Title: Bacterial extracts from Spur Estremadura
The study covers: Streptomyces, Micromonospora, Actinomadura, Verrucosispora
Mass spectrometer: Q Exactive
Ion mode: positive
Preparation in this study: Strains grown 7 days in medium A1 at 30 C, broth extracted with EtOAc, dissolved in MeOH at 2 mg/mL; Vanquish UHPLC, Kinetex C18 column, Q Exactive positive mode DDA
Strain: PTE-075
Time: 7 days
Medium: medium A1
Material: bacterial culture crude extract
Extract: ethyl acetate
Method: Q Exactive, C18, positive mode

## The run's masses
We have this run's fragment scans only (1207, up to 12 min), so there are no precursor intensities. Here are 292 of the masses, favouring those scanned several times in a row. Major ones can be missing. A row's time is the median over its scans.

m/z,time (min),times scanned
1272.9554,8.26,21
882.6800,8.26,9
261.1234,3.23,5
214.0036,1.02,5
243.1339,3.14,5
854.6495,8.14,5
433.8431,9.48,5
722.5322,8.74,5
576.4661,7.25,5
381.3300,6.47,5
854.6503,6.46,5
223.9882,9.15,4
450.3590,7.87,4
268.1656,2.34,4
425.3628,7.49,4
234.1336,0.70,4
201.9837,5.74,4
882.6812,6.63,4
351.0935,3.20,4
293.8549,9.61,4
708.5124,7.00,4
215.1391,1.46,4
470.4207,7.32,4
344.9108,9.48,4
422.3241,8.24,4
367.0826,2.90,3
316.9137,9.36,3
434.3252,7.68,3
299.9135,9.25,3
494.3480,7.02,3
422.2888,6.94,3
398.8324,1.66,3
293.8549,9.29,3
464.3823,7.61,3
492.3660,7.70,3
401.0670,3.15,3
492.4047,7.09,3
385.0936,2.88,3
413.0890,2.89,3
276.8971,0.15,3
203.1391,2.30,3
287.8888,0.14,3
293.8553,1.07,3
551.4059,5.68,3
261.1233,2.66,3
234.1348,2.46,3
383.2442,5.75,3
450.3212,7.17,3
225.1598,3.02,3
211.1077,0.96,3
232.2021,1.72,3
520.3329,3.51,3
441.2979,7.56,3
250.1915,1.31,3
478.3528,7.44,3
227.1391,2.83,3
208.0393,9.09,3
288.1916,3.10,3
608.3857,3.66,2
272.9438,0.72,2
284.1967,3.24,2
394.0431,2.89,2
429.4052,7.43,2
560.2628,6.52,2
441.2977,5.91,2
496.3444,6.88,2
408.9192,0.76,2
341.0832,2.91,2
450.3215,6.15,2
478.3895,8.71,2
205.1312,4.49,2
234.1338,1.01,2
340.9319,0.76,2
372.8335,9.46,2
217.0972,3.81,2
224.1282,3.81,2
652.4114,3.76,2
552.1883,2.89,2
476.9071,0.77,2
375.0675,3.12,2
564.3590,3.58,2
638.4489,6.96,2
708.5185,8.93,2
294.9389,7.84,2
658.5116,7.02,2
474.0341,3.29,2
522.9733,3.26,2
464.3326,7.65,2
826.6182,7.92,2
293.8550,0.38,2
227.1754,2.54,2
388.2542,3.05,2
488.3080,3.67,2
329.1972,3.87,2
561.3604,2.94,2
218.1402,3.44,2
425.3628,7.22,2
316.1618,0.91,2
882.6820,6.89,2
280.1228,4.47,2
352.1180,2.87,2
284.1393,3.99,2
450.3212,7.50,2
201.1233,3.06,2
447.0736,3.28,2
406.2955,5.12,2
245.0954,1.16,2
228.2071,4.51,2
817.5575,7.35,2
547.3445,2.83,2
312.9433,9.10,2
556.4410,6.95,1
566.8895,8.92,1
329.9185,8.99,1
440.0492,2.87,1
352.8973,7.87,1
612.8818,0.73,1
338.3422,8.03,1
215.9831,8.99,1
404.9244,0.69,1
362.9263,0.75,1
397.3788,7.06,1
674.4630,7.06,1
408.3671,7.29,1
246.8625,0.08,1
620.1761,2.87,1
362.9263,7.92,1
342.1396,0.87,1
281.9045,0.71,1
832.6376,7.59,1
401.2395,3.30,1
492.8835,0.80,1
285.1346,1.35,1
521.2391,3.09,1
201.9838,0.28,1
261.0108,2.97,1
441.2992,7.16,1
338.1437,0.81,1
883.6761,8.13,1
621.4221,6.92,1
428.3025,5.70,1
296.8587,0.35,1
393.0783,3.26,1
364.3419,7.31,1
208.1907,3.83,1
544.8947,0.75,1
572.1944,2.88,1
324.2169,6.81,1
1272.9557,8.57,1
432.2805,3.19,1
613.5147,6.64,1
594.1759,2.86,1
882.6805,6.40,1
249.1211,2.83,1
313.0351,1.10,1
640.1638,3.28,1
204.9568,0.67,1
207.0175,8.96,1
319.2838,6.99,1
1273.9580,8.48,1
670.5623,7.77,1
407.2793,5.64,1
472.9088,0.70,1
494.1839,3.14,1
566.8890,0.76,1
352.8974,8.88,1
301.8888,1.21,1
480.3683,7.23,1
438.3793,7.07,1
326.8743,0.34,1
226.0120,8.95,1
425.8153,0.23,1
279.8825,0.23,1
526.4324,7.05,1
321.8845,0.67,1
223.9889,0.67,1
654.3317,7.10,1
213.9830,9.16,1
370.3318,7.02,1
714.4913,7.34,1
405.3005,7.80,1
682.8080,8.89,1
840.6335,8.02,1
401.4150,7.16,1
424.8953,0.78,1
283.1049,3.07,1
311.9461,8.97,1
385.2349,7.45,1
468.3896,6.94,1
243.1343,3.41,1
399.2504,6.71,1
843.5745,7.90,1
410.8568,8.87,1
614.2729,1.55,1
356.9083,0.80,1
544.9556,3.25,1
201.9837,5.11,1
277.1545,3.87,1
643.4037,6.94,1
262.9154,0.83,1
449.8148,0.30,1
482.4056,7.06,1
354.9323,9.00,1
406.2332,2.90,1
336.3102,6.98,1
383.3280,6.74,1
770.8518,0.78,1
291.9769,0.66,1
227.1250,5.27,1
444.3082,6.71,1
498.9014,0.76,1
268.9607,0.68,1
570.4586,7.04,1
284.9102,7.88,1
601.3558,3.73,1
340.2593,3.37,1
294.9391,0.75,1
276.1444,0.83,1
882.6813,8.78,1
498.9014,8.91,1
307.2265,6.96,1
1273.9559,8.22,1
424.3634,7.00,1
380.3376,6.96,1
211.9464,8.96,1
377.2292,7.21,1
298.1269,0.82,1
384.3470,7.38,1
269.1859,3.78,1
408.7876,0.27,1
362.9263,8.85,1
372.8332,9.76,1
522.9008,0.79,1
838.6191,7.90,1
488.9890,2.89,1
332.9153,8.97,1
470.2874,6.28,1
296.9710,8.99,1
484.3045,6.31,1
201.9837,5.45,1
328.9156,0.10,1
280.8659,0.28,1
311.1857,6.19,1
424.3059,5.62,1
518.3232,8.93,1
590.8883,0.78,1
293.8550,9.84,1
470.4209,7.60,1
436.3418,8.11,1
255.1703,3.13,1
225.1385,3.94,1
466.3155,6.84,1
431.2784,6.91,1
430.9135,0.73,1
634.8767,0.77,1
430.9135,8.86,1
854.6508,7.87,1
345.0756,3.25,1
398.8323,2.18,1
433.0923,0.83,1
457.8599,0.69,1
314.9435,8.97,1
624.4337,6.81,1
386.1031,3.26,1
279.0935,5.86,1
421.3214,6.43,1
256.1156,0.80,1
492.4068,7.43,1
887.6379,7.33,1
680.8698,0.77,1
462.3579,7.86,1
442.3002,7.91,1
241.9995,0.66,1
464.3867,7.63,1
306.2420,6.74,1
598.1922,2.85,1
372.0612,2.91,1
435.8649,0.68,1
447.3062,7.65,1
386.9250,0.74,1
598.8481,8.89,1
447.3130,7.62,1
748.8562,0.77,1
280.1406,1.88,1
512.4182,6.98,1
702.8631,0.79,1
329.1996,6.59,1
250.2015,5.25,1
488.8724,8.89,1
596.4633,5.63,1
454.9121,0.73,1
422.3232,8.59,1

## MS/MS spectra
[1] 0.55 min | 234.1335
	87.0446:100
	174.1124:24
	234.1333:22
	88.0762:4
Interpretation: Tentatively 2-[2-acetyloxyethyl(2-hydroxyethyl)amino]ethyl acetate, CC(=O)OCCN(CCO)CCOC(C)=O (C10H19NO5, [M+H]+). Estimated probability 0.64. Likely class: Carboxylic acids and derivatives.
Peak formulas, by exact mass:
- m/z 87.0446 C4H7O2+
- m/z 174.1124 C8H16NO3+
- m/z 234.1333 C10H20NO5+ precursor
Chance of each structure for C10H19NO5 [M+H]+:
- 2-[2-acetyloxyethyl(2-hydroxyethyl)amino]ethyl acetate, CC(=O)OCCN(CCO)CCOC(C)=O (64%)
- none of these (36%)

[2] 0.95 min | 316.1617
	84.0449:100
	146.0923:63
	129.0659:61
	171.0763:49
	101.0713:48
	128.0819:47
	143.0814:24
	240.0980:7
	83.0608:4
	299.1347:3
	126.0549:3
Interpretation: [M+H]+ of C12H21N5O5; probably N2-Acetyl-glutaminyl-glutamamide, CC(=O)NC(CCC(N)=O)C(=O)NC(CCC(N)=O)C(N)=O or a near isomer. Estimated probability 0.77. Likely class: Carboxylic acids and derivatives.
Peak formulas, by exact mass:
- m/z 83.0608 C4H7N2+
- m/z 84.0449 C4H6NO+
- m/z 101.0713 C4H9N2O+
- m/z 128.0819 C5H10N3O+
- m/z 129.0659 C5H9N2O2+
- m/z 143.0814 C6H11N2O2+
- m/z 146.0923 C5H12N3O2+
- m/z 171.0763 C7H11N2O3+
- m/z 240.0980 C10H14N3O4+

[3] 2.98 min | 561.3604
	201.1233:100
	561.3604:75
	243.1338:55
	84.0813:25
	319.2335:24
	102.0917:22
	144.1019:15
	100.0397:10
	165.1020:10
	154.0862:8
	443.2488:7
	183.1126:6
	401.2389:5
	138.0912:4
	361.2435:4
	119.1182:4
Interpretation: [M+H]+, C25H48N6O8, CC(=O)N(O)CCCCCNC(=O)CCC(=O)N(O)CCCCCNC(=O)CCC(=O)N(O)CCCCCN, deferoxamine [level 2]. (Carboxylic acids and derivatives).
Peak formulas, by exact mass:
- m/z 84.0813 C5H10N+
- m/z 100.0397 C4H6NO2+
- m/z 102.0917 C5H12NO+
- m/z 119.1182 C5H15N2O+ (piece *N(O)CCCCCN)
- m/z 138.0912 C8H12NO+
- m/z 144.1019 C7H14NO2+ (piece *CCCCCN(O)C(C)=O)
- m/z 154.0862 C8H12NO2+
- m/z 165.1020 C9H13N2O+
- m/z 183.1126 C9H15N2O2+
- m/z 201.1233 C9H17N2O3+
- m/z 243.1338 C11H19N2O4+ (piece *C(=O)CCC(=O)NCCCCCN(O)C(C)=O)
- m/z 319.2335 C14H31N4O4+ (piece *N(O)CCCCCNC(=O)CCC(=O)N(O)CCCCCN)
- m/z 401.2389 C18H33N4O6+
- m/z 561.3604 C25H49N6O8+ precursor

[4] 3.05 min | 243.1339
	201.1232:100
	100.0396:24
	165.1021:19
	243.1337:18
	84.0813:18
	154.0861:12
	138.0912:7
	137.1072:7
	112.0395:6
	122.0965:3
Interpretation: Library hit: UNII-73HDP58ZFK; C11H18N2O4; [M+H]+; CC(=O)N(O)CCCCCN1C(=O)CCC1=O. Could also be CC(=O)N(O)CCCCCn1c(O)ccc1O. Compound class: Organic acids and derivatives / Carboxylic acids and derivatives.
Peak formulas, by exact mass:
- m/z 84.0813 C5H10N+
- m/z 100.0396 C4H6NO2+
- m/z 112.0395 C5H6NO2+
- m/z 122.0965 C8H12N+
- m/z 137.1072 C8H13N2+
- m/z 138.0912 C8H12NO+
- m/z 154.0861 C8H12NO2+
- m/z 165.1021 C9H13N2O+
- m/z 201.1232 C9H17N2O3+
- m/z 243.1337 C11H19N2O4+ precursor

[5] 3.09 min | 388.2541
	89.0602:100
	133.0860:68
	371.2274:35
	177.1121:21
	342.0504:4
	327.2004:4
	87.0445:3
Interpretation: Best structure, with high confidence: Octaethylene glycol, OCCOCCOCCOCCOCCOCCOCCOCCO (C16H34O9, [M+NH4]+). Estimated probability 0.91. Likely class: Organooxygen compounds.
Peak formulas, by exact mass:
- m/z 89.0602 C4H9O2+ (piece *CCOCCO)
- m/z 133.0860 C6H13O3+ (piece *CCOCCOCCO)
- m/z 177.1121 C8H17O4+ (piece *CCOCCOCCOCCO)
- m/z 371.2274 C16H35O9+
Chance of each structure for C16H34O9 [M+NH4]+:
- Octaethylene glycol, OCCOCCOCCOCCOCCOCCOCCOCCO (91%)
- none of these (9%)

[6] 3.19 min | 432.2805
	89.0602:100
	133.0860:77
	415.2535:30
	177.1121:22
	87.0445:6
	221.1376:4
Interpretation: [M+NH4]+ of C18H38O10, probably Nonaethylene glycol, OCCOCCOCCOCCOCCOCCOCCOCCOCCO. Estimated probability 0.88. Likely class: Organooxygen compounds.
Peak formulas, by exact mass:
- m/z 87.0445 C4H7O2+
- m/z 89.0602 C4H9O2+ (piece *CCOCCO)
- m/z 133.0860 C6H13O3+ (piece *CCOCCOCCO)
- m/z 177.1121 C8H17O4+ (piece *CCOCCOCCOCCO)
- m/z 415.2535 C18H39O10+
Chance of each structure for C18H38O10 [M+NH4]+:
- Nonaethylene glycol, OCCOCCOCCOCCOCCOCCOCCOCCOCCO (88%)
- none of these (12%)

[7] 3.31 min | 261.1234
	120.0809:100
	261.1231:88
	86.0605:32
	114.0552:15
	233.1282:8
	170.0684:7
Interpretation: C14H16N2O3, [M+H]+: cyclo(Phe-4-Hyp) or an isomer (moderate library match). O=C1NC(Cc2ccccc2)C(=O)N2CC(O)CC12 Could also be cyclo(-L-Phe-D-6-Hyp) (O=C1C(Cc2ccccc2)NC(=O)C2(O)CCCN12). Belongs to Carboxylic acids and derivatives.
Peak formulas, by exact mass:
- m/z 114.0552 C5H8NO2+
- m/z 120.0809 C8H10N+
- m/z 233.1282 C13H17N2O2+
- m/z 261.1231 C14H17N2O3+ precursor

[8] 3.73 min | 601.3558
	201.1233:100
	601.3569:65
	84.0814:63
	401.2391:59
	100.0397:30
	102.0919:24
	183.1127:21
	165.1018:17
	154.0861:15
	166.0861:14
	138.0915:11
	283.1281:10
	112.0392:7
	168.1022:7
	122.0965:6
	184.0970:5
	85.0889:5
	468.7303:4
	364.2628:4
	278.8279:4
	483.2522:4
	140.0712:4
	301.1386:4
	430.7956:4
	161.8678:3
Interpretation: Putatively deferrioxamine E (C27H48N6O9, [M+H]+): O=C1CCC(=O)N(O)CCCCCNC(=O)CCC(=O)N(O)CCCCCNC(=O)CCC(=O)N(O)CCCCCN1. Compound class: Phenylpropanoids and polyketides / Macrolactams.
Peak formulas, by exact mass:
- m/z 84.0814 C5H10N+
- m/z 100.0397 C4H6NO2+
- m/z 102.0919 C5H12NO+
- m/z 112.0392 C5H6NO2+
- m/z 122.0965 C8H12N+
- m/z 138.0915 C8H12NO+
- m/z 140.0712 C7H10NO2+
- m/z 154.0861 C8H12NO2+
- m/z 165.1018 C9H13N2O+
- m/z 166.0861 C9H12NO2+
- m/z 168.1022 C9H14NO2+
- m/z 183.1127 C9H15N2O2+
- m/z 184.0970 C9H14NO3+
- m/z 201.1233 C9H17N2O3+
- m/z 401.2391 C18H33N4O6+
- m/z 601.3569 C27H49N6O9+ precursor

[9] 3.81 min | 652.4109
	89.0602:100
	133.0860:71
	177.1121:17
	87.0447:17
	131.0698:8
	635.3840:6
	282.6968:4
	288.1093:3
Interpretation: Formula C28H58O15, ion [M+NH4]+. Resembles HO-PEG14-OH (OCCOCCOCCOCCOCCOCCOCCOCCOCCOCCOCCOCCOCCOCCO) but not peak for peak; possibly an isomer.
Peak formulas, by exact mass:
- m/z 87.0447 C4H7O2+
- m/z 89.0602 C4H9O2+
- m/z 131.0698 C6H11O3+
- m/z 133.0860 C6H13O3+
- m/z 177.1121 C8H17O4+

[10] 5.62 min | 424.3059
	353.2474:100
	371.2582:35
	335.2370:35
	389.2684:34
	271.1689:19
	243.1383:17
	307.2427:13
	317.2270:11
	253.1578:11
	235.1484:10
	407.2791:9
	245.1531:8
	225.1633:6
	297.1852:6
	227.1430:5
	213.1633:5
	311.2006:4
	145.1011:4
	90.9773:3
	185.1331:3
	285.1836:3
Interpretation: Tentatively 7-Ketodeoxycholic acid, CC(CCC(=O)O)C1CCC2C3C(=O)CC4CC(O)CCC4(C)C3CC(O)C12C (C24H38O5, [M+NH4]+). Estimated probability 0.65. Likely class: Steroids and steroid derivatives.
Peak formulas, by exact mass:
- m/z 213.1633 C16H21+
- m/z 225.1633 C17H21+
- m/z 227.1430 C16H19O+
- m/z 307.2427 C23H31+
- m/z 335.2370 C24H31O+
- m/z 353.2474 C24H33O2+
- m/z 371.2582 C24H35O3+
- m/z 389.2684 C24H37O4+
- m/z 407.2791 C24H39O5+
Chance of each structure for C24H38O5 [M+NH4]+:
- 7-Ketodeoxycholic acid, CC(CCC(=O)O)C1CCC2C3C(=O)CC4CC(O)CCC4(C)C3CC(O)C12C (65%)
- none of these (35%)

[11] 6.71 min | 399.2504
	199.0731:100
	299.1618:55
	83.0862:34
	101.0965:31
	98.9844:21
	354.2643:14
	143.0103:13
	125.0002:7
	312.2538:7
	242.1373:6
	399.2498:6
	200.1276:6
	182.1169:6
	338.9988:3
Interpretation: [M+H]+ of C18H39O7P, probably Tri(butoxyethyl)phosphate, CCCCOCCOP(=O)(OCCOCCCC)OCCOCCCC. Estimated probability 0.88. Likely class: Organic phosphoric acids and derivatives.
Peak formulas, by exact mass:
- m/z 83.0862 C6H11+
- m/z 98.9844 H4O4P+
- m/z 101.0965 C6H13O+ (piece *CCOCCCC)
- m/z 125.0002 C2H6O4P+
- m/z 143.0103 C2H8O5P+
- m/z 199.0731 C6H16O5P+
- m/z 299.1618 C12H28O6P+ (piece *OP(=O)(OCCOCCCC)OCCOCCCC)
- m/z 399.2498 C18H40O7P+ precursor
Chance of each structure for C18H39O7P [M+H]+:
- Tri(butoxyethyl)phosphate, CCCCOCCOP(=O)(OCCOCCCC)OCCOCCCC (88%)
- none of these (12%)

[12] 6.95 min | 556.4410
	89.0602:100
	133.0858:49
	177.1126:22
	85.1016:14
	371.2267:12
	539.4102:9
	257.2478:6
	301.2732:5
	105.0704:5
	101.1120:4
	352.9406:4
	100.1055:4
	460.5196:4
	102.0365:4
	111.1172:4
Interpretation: Tentatively Octaethylene glycol monododecyl ether, CCCCCCCCCCCCOCCOCCOCCOCCOCCOCCOCCOCCO or a related isomer (C28H58O9, [M+NH4]+). Estimated probability 0.56. Likely class: Organooxygen compounds.
Peak formulas, by exact mass:
- m/z 85.1016 C6H13+
- m/z 89.0602 C4H9O2+
- m/z 105.0704 C8H9+
- m/z 133.0858 C6H13O3+
- m/z 177.1126 C8H17O4+
- m/z 257.2478 C16H33O2+
- m/z 301.2732 C18H37O3+

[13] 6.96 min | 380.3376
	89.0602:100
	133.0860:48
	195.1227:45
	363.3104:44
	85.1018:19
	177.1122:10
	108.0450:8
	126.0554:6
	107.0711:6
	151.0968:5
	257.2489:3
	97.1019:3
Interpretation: [M+NH4]+ of C20H42O5; probably 3,6,9,12-Tetraoxatetracosan-1-ol, CCCCCCCCCCCCOCCOCCOCCOCCO or a near isomer. Estimated probability 0.73. Likely class: Organooxygen compounds.
Peak formulas, by exact mass:
- m/z 85.1018 C6H13+
- m/z 107.0711 C4H11O3+
- m/z 151.0968 C6H15O4+
- m/z 195.1227 C8H19O5+
- m/z 363.3104 C20H43O5+

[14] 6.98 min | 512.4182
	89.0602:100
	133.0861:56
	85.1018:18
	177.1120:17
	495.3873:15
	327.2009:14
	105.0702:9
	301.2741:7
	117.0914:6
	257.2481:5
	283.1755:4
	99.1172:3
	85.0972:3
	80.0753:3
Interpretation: Tentatively Dodecylheptaglycol, CCCCCCCCCCCCOCCOCCOCCOCCOCCOCCOCCO or a related isomer (C26H54O8, [M+NH4]+). Estimated probability 0.69. Likely class: Organooxygen compounds.
Peak formulas, by exact mass:
- m/z 85.1018 C6H13+
- m/z 89.0602 C4H9O2+
- m/z 105.0702 C8H9+
- m/z 117.0914 C6H13O2+
- m/z 133.0861 C6H13O3+
- m/z 177.1120 C8H17O4+
- m/z 257.2481 C16H33O2+
- m/z 283.1755 C12H27O7+
- m/z 327.2009 C14H31O8+

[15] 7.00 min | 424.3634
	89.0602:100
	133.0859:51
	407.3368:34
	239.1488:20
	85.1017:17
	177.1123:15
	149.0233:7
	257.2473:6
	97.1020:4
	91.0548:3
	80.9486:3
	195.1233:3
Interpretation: Tentatively Laureth-5, CCCCCCCCCCCCOCCOCCOCCOCCOCCO or a related isomer (C22H46O6, [M+NH4]+). Estimated probability 0.68. Likely class: Organooxygen compounds.
Peak formulas, by exact mass:
- m/z 85.1017 C6H13+
- m/z 97.1020 C7H13+
- m/z 239.1488 C10H23O6+
- m/z 407.3368 C22H47O6+

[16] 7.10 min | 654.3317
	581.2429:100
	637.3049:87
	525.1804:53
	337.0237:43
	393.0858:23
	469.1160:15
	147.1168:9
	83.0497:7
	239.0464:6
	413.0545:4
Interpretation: Tentatively CC(C)(C)c1ccc(OP2(=O)OCC3(CO2)COP(=O)(Oc2ccc(C(C)(C)C)cc2C(C)(C)C)OC3)c(C(C)(C)C)c1 (C33H50O8P2, [M+NH4]+). Estimated probability 0.66. Likely class: Organic phosphoric acids and derivatives.
Peak formulas, by exact mass:
- m/z 83.0497 C5H7O+
- m/z 147.1168 C11H15+
- m/z 239.0464 C11H12O4P+
- m/z 337.0237 C11H15O8P2+
- m/z 393.0858 C15H23O8P2+
- m/z 413.0545 C17H19O8P2+
- m/z 525.1804 C25H35O8P2+
- m/z 581.2429 C29H43O8P2+
- m/z 637.3049 C33H51O8P2+
Chance of each structure for C33H50O8P2 [M+NH4]+:
- CC(C)(C)c1ccc(OP2(=O)OCC3(CO2)COP(=O)(Oc2ccc(C(C)(C)C)cc2C(C)(C)C)OC3)c(C(C)(C)C)c1 (66%)
- none of these (34%)

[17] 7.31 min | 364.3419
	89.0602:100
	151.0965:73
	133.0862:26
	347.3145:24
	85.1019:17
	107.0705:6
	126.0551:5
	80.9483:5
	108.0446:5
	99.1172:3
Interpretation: Tentatively 2-[2-(2-tetradecoxyethoxy)ethoxy]ethanol, CCCCCCCCCCCCCCOCCOCCOCCO or a related isomer (C20H42O4, [M+NH4]+). Estimated probability 0.61. Likely class: Organooxygen compounds.
Peak formulas, by exact mass:
- m/z 85.1019 C6H13+
- m/z 107.0705 C4H11O3+
- m/z 151.0965 C6H15O4+

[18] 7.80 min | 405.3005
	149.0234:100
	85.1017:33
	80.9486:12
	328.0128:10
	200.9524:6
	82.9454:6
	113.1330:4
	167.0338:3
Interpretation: Tentatively 2-O-(6-methylheptyl) 1-O-nonyl benzene-1,2-dicarboxylate, CCCCCCCCCOC(=O)c1ccccc1C(=O)OCCCCCC(C)C or a related isomer (C25H40O4, [M+H]+). Estimated probability 0.52. Likely class: Benzene and substituted derivatives.
Peak formulas, by exact mass:
- m/z 85.1017 C6H13+
- m/z 113.1330 C8H17+
- m/z 149.0234 C8H5O3+

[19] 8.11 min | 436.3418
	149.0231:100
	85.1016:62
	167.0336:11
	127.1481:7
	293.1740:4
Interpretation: [M+NH4]+ of C26H42O4; probably Diisononyl phthalate, CC(C)CCCCCCOC(=O)c1ccccc1C(=O)OCCCCCCC(C)C or a near isomer. Estimated probability 0.75. Likely class: Benzene and substituted derivatives.
Peak formulas, by exact mass:
- m/z 85.1016 C6H13+
- m/z 127.1481 C9H19+
- m/z 149.0231 C8H5O3+
- m/z 167.0336 C8H7O4+

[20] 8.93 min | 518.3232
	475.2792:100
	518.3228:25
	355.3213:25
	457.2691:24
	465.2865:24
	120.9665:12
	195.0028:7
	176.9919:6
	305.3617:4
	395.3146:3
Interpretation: Tentatively the lipid LPE 19:0 (C24H50NO7P, [M+Na]+). Estimated probability 0.62.
Peak formulas, by exact mass:
- m/z 176.9919 C3H7NaO5P+
- m/z 195.0028 C3H9NaO6P+
- m/z 355.3213 C22H43O3+
- m/z 457.2691 C22H43NaO6P+
- m/z 475.2792 C22H45NaO7P+
- m/z 518.3228 C24H50NNaO7P+ precursor

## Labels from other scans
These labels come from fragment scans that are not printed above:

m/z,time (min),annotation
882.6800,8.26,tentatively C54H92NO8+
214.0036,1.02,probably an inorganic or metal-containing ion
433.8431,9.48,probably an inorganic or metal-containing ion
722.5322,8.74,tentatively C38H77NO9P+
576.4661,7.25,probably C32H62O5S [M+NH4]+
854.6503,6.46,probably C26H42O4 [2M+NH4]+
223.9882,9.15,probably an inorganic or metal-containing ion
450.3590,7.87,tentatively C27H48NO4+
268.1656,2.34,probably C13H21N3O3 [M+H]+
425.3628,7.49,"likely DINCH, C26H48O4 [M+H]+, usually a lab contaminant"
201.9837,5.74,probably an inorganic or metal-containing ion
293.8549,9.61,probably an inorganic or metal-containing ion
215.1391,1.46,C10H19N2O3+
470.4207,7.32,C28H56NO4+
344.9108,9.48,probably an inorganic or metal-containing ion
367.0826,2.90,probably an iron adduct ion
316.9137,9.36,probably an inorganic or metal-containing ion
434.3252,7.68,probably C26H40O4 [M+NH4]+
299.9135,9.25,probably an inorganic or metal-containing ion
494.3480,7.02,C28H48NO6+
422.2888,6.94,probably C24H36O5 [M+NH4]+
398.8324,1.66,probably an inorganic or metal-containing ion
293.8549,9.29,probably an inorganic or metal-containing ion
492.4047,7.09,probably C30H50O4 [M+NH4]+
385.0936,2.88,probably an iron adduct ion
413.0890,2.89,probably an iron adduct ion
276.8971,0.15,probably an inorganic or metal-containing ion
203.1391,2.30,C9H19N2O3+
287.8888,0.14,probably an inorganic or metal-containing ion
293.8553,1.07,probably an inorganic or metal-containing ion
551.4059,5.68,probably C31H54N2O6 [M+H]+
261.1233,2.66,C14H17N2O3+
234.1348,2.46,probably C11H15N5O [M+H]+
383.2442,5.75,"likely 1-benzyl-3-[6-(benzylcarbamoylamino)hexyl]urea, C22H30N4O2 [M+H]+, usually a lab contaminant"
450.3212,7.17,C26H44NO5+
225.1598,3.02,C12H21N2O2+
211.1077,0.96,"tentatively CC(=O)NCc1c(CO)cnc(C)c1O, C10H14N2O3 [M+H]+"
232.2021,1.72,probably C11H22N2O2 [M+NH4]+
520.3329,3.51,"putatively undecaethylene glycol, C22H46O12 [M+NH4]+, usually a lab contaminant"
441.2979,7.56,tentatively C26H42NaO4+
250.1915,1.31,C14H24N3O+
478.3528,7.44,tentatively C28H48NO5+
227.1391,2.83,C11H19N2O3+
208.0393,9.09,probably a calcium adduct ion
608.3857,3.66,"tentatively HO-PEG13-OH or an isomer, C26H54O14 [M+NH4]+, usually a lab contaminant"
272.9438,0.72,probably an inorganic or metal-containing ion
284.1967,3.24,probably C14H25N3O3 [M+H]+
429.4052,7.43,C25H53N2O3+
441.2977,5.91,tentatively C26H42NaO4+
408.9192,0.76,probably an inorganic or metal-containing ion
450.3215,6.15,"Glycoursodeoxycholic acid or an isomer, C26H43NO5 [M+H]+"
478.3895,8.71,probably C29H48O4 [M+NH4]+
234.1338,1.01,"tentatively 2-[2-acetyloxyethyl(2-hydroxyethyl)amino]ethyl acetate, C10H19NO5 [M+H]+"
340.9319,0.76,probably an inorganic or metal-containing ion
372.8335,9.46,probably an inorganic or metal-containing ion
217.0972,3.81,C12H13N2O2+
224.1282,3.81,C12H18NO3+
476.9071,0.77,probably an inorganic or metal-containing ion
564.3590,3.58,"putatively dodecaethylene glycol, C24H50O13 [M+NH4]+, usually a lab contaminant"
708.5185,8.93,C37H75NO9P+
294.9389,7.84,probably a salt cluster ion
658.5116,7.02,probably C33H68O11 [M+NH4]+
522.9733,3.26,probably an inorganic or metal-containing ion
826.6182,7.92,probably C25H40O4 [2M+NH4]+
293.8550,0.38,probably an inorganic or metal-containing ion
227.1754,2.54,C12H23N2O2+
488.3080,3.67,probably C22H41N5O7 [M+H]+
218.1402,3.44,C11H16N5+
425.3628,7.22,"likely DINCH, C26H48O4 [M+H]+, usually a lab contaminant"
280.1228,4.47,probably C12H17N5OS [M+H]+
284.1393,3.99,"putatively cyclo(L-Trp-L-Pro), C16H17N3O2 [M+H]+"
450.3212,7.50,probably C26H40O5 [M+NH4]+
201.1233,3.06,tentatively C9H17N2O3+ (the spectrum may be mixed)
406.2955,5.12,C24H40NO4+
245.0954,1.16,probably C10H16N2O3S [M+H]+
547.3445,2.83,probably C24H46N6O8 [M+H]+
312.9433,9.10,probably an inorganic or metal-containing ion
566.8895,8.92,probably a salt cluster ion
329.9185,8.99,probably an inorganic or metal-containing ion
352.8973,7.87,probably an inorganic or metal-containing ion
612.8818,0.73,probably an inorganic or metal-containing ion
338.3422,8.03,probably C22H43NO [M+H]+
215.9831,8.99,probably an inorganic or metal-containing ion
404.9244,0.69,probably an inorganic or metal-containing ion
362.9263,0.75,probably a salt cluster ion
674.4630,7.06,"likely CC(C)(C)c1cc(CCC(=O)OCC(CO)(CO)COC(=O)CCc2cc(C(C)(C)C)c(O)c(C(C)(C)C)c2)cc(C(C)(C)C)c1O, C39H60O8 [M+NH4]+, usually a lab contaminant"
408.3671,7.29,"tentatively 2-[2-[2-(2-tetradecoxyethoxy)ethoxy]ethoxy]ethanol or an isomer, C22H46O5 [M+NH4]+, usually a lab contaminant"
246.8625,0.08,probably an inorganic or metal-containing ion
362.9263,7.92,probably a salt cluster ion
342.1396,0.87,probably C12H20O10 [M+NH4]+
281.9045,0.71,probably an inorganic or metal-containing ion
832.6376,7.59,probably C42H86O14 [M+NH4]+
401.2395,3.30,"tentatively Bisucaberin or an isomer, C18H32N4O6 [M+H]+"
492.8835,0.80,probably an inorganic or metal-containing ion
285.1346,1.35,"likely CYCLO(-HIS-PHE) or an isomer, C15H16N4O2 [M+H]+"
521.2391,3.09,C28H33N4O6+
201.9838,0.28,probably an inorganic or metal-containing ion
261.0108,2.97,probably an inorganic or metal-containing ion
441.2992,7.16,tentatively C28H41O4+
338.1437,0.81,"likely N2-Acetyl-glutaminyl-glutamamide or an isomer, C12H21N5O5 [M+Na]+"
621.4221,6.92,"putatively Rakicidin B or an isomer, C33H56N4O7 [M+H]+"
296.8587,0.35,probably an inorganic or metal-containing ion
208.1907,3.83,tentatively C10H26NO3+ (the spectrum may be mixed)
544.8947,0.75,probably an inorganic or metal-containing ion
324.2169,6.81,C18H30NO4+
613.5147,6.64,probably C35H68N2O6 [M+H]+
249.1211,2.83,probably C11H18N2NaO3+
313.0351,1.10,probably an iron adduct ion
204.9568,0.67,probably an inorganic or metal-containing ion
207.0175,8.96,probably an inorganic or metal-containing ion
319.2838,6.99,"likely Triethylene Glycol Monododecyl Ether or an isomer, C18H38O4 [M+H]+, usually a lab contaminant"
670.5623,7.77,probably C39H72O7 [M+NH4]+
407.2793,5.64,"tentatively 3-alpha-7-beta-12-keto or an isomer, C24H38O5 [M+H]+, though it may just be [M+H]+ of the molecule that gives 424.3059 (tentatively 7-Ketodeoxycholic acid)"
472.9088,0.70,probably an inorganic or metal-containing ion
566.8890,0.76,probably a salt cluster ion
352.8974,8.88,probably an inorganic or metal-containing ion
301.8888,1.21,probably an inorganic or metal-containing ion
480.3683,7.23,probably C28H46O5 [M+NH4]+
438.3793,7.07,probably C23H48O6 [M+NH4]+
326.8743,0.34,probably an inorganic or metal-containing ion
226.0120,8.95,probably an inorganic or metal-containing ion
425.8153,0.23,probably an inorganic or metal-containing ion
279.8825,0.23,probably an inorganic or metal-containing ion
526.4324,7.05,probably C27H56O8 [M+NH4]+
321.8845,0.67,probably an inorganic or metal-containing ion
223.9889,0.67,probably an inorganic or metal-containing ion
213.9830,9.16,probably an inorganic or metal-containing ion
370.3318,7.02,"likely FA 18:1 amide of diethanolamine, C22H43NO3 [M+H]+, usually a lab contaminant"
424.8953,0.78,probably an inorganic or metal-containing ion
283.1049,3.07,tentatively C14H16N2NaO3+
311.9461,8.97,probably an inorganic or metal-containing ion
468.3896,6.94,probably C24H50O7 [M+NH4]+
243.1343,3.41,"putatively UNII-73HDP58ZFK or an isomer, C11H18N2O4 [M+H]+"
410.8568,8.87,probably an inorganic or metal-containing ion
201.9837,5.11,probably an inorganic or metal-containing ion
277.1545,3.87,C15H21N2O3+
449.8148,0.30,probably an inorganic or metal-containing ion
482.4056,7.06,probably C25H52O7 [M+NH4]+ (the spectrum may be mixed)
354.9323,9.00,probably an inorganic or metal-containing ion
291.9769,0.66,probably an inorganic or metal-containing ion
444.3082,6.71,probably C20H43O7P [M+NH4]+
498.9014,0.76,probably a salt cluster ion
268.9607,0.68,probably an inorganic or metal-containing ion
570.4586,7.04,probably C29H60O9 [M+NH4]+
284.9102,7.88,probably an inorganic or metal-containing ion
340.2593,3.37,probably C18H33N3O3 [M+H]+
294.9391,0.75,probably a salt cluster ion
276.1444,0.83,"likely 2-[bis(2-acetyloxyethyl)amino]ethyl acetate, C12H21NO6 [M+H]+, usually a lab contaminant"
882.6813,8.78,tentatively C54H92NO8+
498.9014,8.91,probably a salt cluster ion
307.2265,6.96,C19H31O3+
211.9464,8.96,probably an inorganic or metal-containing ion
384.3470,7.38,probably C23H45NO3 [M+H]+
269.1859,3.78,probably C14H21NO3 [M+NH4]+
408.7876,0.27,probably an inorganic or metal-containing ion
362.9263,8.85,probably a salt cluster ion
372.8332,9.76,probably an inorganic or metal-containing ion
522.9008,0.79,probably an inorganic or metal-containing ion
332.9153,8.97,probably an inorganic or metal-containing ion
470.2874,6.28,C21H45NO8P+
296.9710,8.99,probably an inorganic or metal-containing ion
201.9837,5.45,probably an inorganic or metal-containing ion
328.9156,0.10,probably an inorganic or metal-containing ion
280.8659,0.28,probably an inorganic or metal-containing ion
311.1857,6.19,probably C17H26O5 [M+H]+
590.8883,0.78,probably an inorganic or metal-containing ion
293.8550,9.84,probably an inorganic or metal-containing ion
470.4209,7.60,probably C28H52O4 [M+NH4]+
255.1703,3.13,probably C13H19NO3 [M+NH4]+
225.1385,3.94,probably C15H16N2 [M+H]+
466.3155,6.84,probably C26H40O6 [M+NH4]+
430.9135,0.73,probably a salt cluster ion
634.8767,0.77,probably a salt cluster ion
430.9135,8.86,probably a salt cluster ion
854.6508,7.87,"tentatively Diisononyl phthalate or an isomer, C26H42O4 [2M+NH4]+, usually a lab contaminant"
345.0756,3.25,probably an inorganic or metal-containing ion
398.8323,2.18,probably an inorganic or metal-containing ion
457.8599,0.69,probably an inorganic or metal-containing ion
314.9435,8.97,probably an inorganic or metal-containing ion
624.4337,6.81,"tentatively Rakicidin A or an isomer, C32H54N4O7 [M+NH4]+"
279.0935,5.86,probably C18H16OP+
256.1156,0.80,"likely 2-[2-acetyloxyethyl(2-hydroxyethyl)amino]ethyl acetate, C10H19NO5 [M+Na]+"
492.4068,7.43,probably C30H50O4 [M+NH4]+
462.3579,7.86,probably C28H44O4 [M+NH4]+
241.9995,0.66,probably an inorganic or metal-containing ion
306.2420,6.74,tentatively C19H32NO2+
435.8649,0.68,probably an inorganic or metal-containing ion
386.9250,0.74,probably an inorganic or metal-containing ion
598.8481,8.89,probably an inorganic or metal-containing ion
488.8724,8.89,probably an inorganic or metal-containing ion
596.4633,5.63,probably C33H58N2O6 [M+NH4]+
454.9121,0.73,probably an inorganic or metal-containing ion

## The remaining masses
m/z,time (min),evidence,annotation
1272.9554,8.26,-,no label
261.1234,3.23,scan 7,"tentatively cyclo(Phe-4-Hyp) or an isomer, C14H16N2O3 [M+H]+"
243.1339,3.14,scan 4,"putatively UNII-73HDP58ZFK or an isomer, C11H18N2O4 [M+H]+"
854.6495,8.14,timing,"probably [2M+NH4]+ of the molecule that gives 436.3418 (likely Diisononyl phthalate or an isomer), usually a lab contaminant"
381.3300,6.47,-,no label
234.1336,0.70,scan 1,"tentatively 2-[2-acetyloxyethyl(2-hydroxyethyl)amino]ethyl acetate, C10H19NO5 [M+H]+"
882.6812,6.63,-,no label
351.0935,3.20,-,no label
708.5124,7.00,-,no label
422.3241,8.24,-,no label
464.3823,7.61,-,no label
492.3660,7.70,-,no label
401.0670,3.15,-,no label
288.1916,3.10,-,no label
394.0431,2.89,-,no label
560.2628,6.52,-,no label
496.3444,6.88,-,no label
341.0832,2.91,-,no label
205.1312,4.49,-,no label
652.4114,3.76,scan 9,"tentatively HO-PEG14-OH or an isomer, C28H58O15 [M+NH4]+, usually a lab contaminant"
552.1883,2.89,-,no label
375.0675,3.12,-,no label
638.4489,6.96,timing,probably [M+NH4]+ of the molecule that gives 621.4221 (putatively Rakicidin B or an isomer)
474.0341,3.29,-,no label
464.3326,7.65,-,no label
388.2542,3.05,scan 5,"Octaethylene glycol, C16H34O9 [M+NH4]+, usually a lab contaminant"
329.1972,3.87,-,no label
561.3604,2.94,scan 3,"putatively deferoxamine, C25H48N6O8 [M+H]+"
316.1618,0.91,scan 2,"likely N2-Acetyl-glutaminyl-glutamamide or an isomer, C12H21N5O5 [M+H]+"
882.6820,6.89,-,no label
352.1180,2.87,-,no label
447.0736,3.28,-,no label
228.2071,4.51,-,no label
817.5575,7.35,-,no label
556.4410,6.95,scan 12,"tentatively Octaethylene glycol monododecyl ether or an isomer, C28H58O9 [M+NH4]+, usually a lab contaminant"
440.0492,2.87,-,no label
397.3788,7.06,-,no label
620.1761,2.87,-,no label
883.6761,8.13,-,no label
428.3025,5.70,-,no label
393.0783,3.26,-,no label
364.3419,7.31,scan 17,"tentatively 2-[2-(2-tetradecoxyethoxy)ethoxy]ethanol or an isomer, C20H42O4 [M+NH4]+, usually a lab contaminant"
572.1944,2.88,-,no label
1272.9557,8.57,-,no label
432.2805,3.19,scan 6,"likely Nonaethylene glycol, C18H38O10 [M+NH4]+, usually a lab contaminant"
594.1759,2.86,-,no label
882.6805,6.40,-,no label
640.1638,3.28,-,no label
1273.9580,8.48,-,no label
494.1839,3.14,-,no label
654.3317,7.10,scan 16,"tentatively CC(C)(C)c1ccc(OP2(=O)OCC3(CO2)COP(=O)(Oc2ccc(C(C)(C)C)cc2C(C)(C)C)OC3)c(C(C)(C)C)c1, C33H50O8P2 [M+NH4]+, usually a lab contaminant"
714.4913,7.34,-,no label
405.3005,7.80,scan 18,"tentatively 2-O-(6-methylheptyl) 1-O-nonyl benzene-1,2-dicarboxylate or an isomer, C25H40O4 [M+H]+, usually a lab contaminant"
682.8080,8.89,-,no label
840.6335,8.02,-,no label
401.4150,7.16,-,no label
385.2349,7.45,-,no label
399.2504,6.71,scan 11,"likely Tri(butoxyethyl)phosphate, C18H39O7P [M+H]+, usually a lab contaminant"
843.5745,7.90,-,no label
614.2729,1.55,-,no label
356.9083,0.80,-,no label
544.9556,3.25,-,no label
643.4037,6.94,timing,probably [M+Na]+ of the molecule that gives 621.4221 (putatively Rakicidin B or an isomer)
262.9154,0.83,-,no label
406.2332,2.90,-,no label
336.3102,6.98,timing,"probably [M+NH4]+ of the molecule that gives 319.2838 (likely Triethylene Glycol Monododecyl Ether or an isomer), usually a lab contaminant"
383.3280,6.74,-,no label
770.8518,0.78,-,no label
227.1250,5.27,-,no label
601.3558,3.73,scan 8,"putatively deferrioxamine E, C27H48N6O9 [M+H]+"
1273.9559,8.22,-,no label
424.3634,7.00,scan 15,"tentatively Laureth-5 or an isomer, C22H46O6 [M+NH4]+, usually a lab contaminant"
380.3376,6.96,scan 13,"likely 3,6,9,12-Tetraoxatetracosan-1-ol or an isomer, C20H42O5 [M+NH4]+, usually a lab contaminant"
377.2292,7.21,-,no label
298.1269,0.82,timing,"probably [M+Na]+ of the molecule that gives 276.1444 (likely 2-[bis(2-acetyloxyethyl)amino]ethyl acetate), usually a lab contaminant"
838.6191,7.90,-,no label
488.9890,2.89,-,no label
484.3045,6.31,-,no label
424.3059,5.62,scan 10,"tentatively 7-Ketodeoxycholic acid, C24H38O5 [M+NH4]+"
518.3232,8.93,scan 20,"tentatively LPE 19:0, C24H50NO7P [M+Na]+"
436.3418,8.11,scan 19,"likely Diisononyl phthalate or an isomer, C26H42O4 [M+NH4]+, usually a lab contaminant"
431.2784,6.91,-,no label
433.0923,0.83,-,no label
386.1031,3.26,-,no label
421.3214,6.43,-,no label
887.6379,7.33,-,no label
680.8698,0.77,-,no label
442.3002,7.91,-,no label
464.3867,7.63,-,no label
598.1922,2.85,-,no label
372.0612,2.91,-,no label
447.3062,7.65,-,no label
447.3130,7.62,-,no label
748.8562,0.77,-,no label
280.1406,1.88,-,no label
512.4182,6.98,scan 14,"tentatively Dodecylheptaglycol or an isomer, C26H54O8 [M+NH4]+, usually a lab contaminant"
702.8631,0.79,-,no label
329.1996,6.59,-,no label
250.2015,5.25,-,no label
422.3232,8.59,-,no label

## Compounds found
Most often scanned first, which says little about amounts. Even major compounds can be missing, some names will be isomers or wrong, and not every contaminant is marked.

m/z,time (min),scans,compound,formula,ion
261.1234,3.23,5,tentatively cyclo(Phe-4-Hyp) or an isomer,C14H16N2O3,[M+H]+
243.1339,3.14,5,putatively UNII-73HDP58ZFK or an isomer,C11H18N2O4,[M+H]+
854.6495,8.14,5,"likely Diisononyl phthalate or an isomer, usually a lab contaminant",C26H42O4,probably [2M+NH4]+
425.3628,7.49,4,"likely DINCH, usually a lab contaminant",C26H48O4,[M+H]+
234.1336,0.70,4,tentatively 2-[2-acetyloxyethyl(2-hydroxyethyl)amino]ethyl acetate,C10H19NO5,[M+H]+
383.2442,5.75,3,"likely 1-benzyl-3-[6-(benzylcarbamoylamino)hexyl]urea, usually a lab contaminant",C22H30N4O2,[M+H]+
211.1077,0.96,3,tentatively CC(=O)NCc1c(CO)cnc(C)c1O,C10H14N2O3,[M+H]+
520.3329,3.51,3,"putatively undecaethylene glycol, usually a lab contaminant",C22H46O12,[M+NH4]+
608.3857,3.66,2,"tentatively HO-PEG13-OH or an isomer, usually a lab contaminant",C26H54O14,[M+NH4]+
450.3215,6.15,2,Glycoursodeoxycholic acid or an isomer,C26H43NO5,[M+H]+
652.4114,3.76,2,"tentatively HO-PEG14-OH or an isomer, usually a lab contaminant",C28H58O15,[M+NH4]+
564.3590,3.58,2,"putatively dodecaethylene glycol, usually a lab contaminant",C24H50O13,[M+NH4]+
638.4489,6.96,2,putatively Rakicidin B or an isomer,C33H56N4O7,probably [M+NH4]+
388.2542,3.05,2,"Octaethylene glycol, usually a lab contaminant",C16H34O9,[M+NH4]+
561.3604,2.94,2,putatively deferoxamine,C25H48N6O8,[M+H]+
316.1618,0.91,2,likely N2-Acetyl-glutaminyl-glutamamide or an isomer,C12H21N5O5,[M+H]+
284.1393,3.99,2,putatively cyclo(L-Trp-L-Pro),C16H17N3O2,[M+H]+
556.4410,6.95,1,"tentatively Octaethylene glycol monododecyl ether or an isomer, usually a lab contaminant",C28H58O9,[M+NH4]+
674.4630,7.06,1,"likely CC(C)(C)c1cc(CCC(=O)OCC(CO)(CO)COC(=O)CCc2cc(C(C)(C)C)c(O)c(C(C)(C)C)c2)cc(C(C)(C)C)c1O, usually a lab contaminant",C39H60O8,[M+NH4]+
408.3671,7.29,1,"tentatively 2-[2-[2-(2-tetradecoxyethoxy)ethoxy]ethoxy]ethanol or an isomer, usually a lab contaminant",C22H46O5,[M+NH4]+
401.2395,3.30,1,tentatively Bisucaberin or an isomer,C18H32N4O6,[M+H]+
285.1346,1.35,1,likely CYCLO(-HIS-PHE) or an isomer,C15H16N4O2,[M+H]+
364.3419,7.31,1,"tentatively 2-[2-(2-tetradecoxyethoxy)ethoxy]ethanol or an isomer, usually a lab contaminant",C20H42O4,[M+NH4]+
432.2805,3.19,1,"likely Nonaethylene glycol, usually a lab contaminant",C18H38O10,[M+NH4]+
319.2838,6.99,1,"likely Triethylene Glycol Monododecyl Ether or an isomer, usually a lab contaminant",C18H38O4,[M+H]+
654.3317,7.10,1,"tentatively CC(C)(C)c1ccc(OP2(=O)OCC3(CO2)COP(=O)(Oc2ccc(C(C)(C)C)cc2C(C)(C)C)OC3)c(C(C)(C)C)c1, usually a lab contaminant",C33H50O8P2,[M+NH4]+
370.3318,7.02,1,"likely FA 18:1 amide of diethanolamine, usually a lab contaminant",C22H43NO3,[M+H]+
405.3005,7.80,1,"tentatively 2-O-(6-methylheptyl) 1-O-nonyl benzene-1,2-dicarboxylate or an isomer, usually a lab contaminant",C25H40O4,[M+H]+
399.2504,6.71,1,"likely Tri(butoxyethyl)phosphate, usually a lab contaminant",C18H39O7P,[M+H]+
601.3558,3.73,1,putatively deferrioxamine E,C27H48N6O9,[M+H]+
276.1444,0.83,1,"likely 2-[bis(2-acetyloxyethyl)amino]ethyl acetate, usually a lab contaminant",C12H21NO6,[M+H]+
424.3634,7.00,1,"tentatively Laureth-5 or an isomer, usually a lab contaminant",C22H46O6,[M+NH4]+
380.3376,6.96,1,"likely 3,6,9,12-Tetraoxatetracosan-1-ol or an isomer, usually a lab contaminant",C20H42O5,[M+NH4]+
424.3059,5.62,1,tentatively 7-Ketodeoxycholic acid,C24H38O5,[M+NH4]+
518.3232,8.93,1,tentatively LPE 19:0,C24H50NO7P,[M+Na]+
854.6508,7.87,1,"tentatively Diisononyl phthalate or an isomer, usually a lab contaminant",C26H42O4,[2M+NH4]+
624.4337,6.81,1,tentatively Rakicidin A or an isomer,C32H54N4O7,[M+NH4]+
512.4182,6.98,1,"tentatively Dodecylheptaglycol or an isomer, usually a lab contaminant",C26H54O8,[M+NH4]+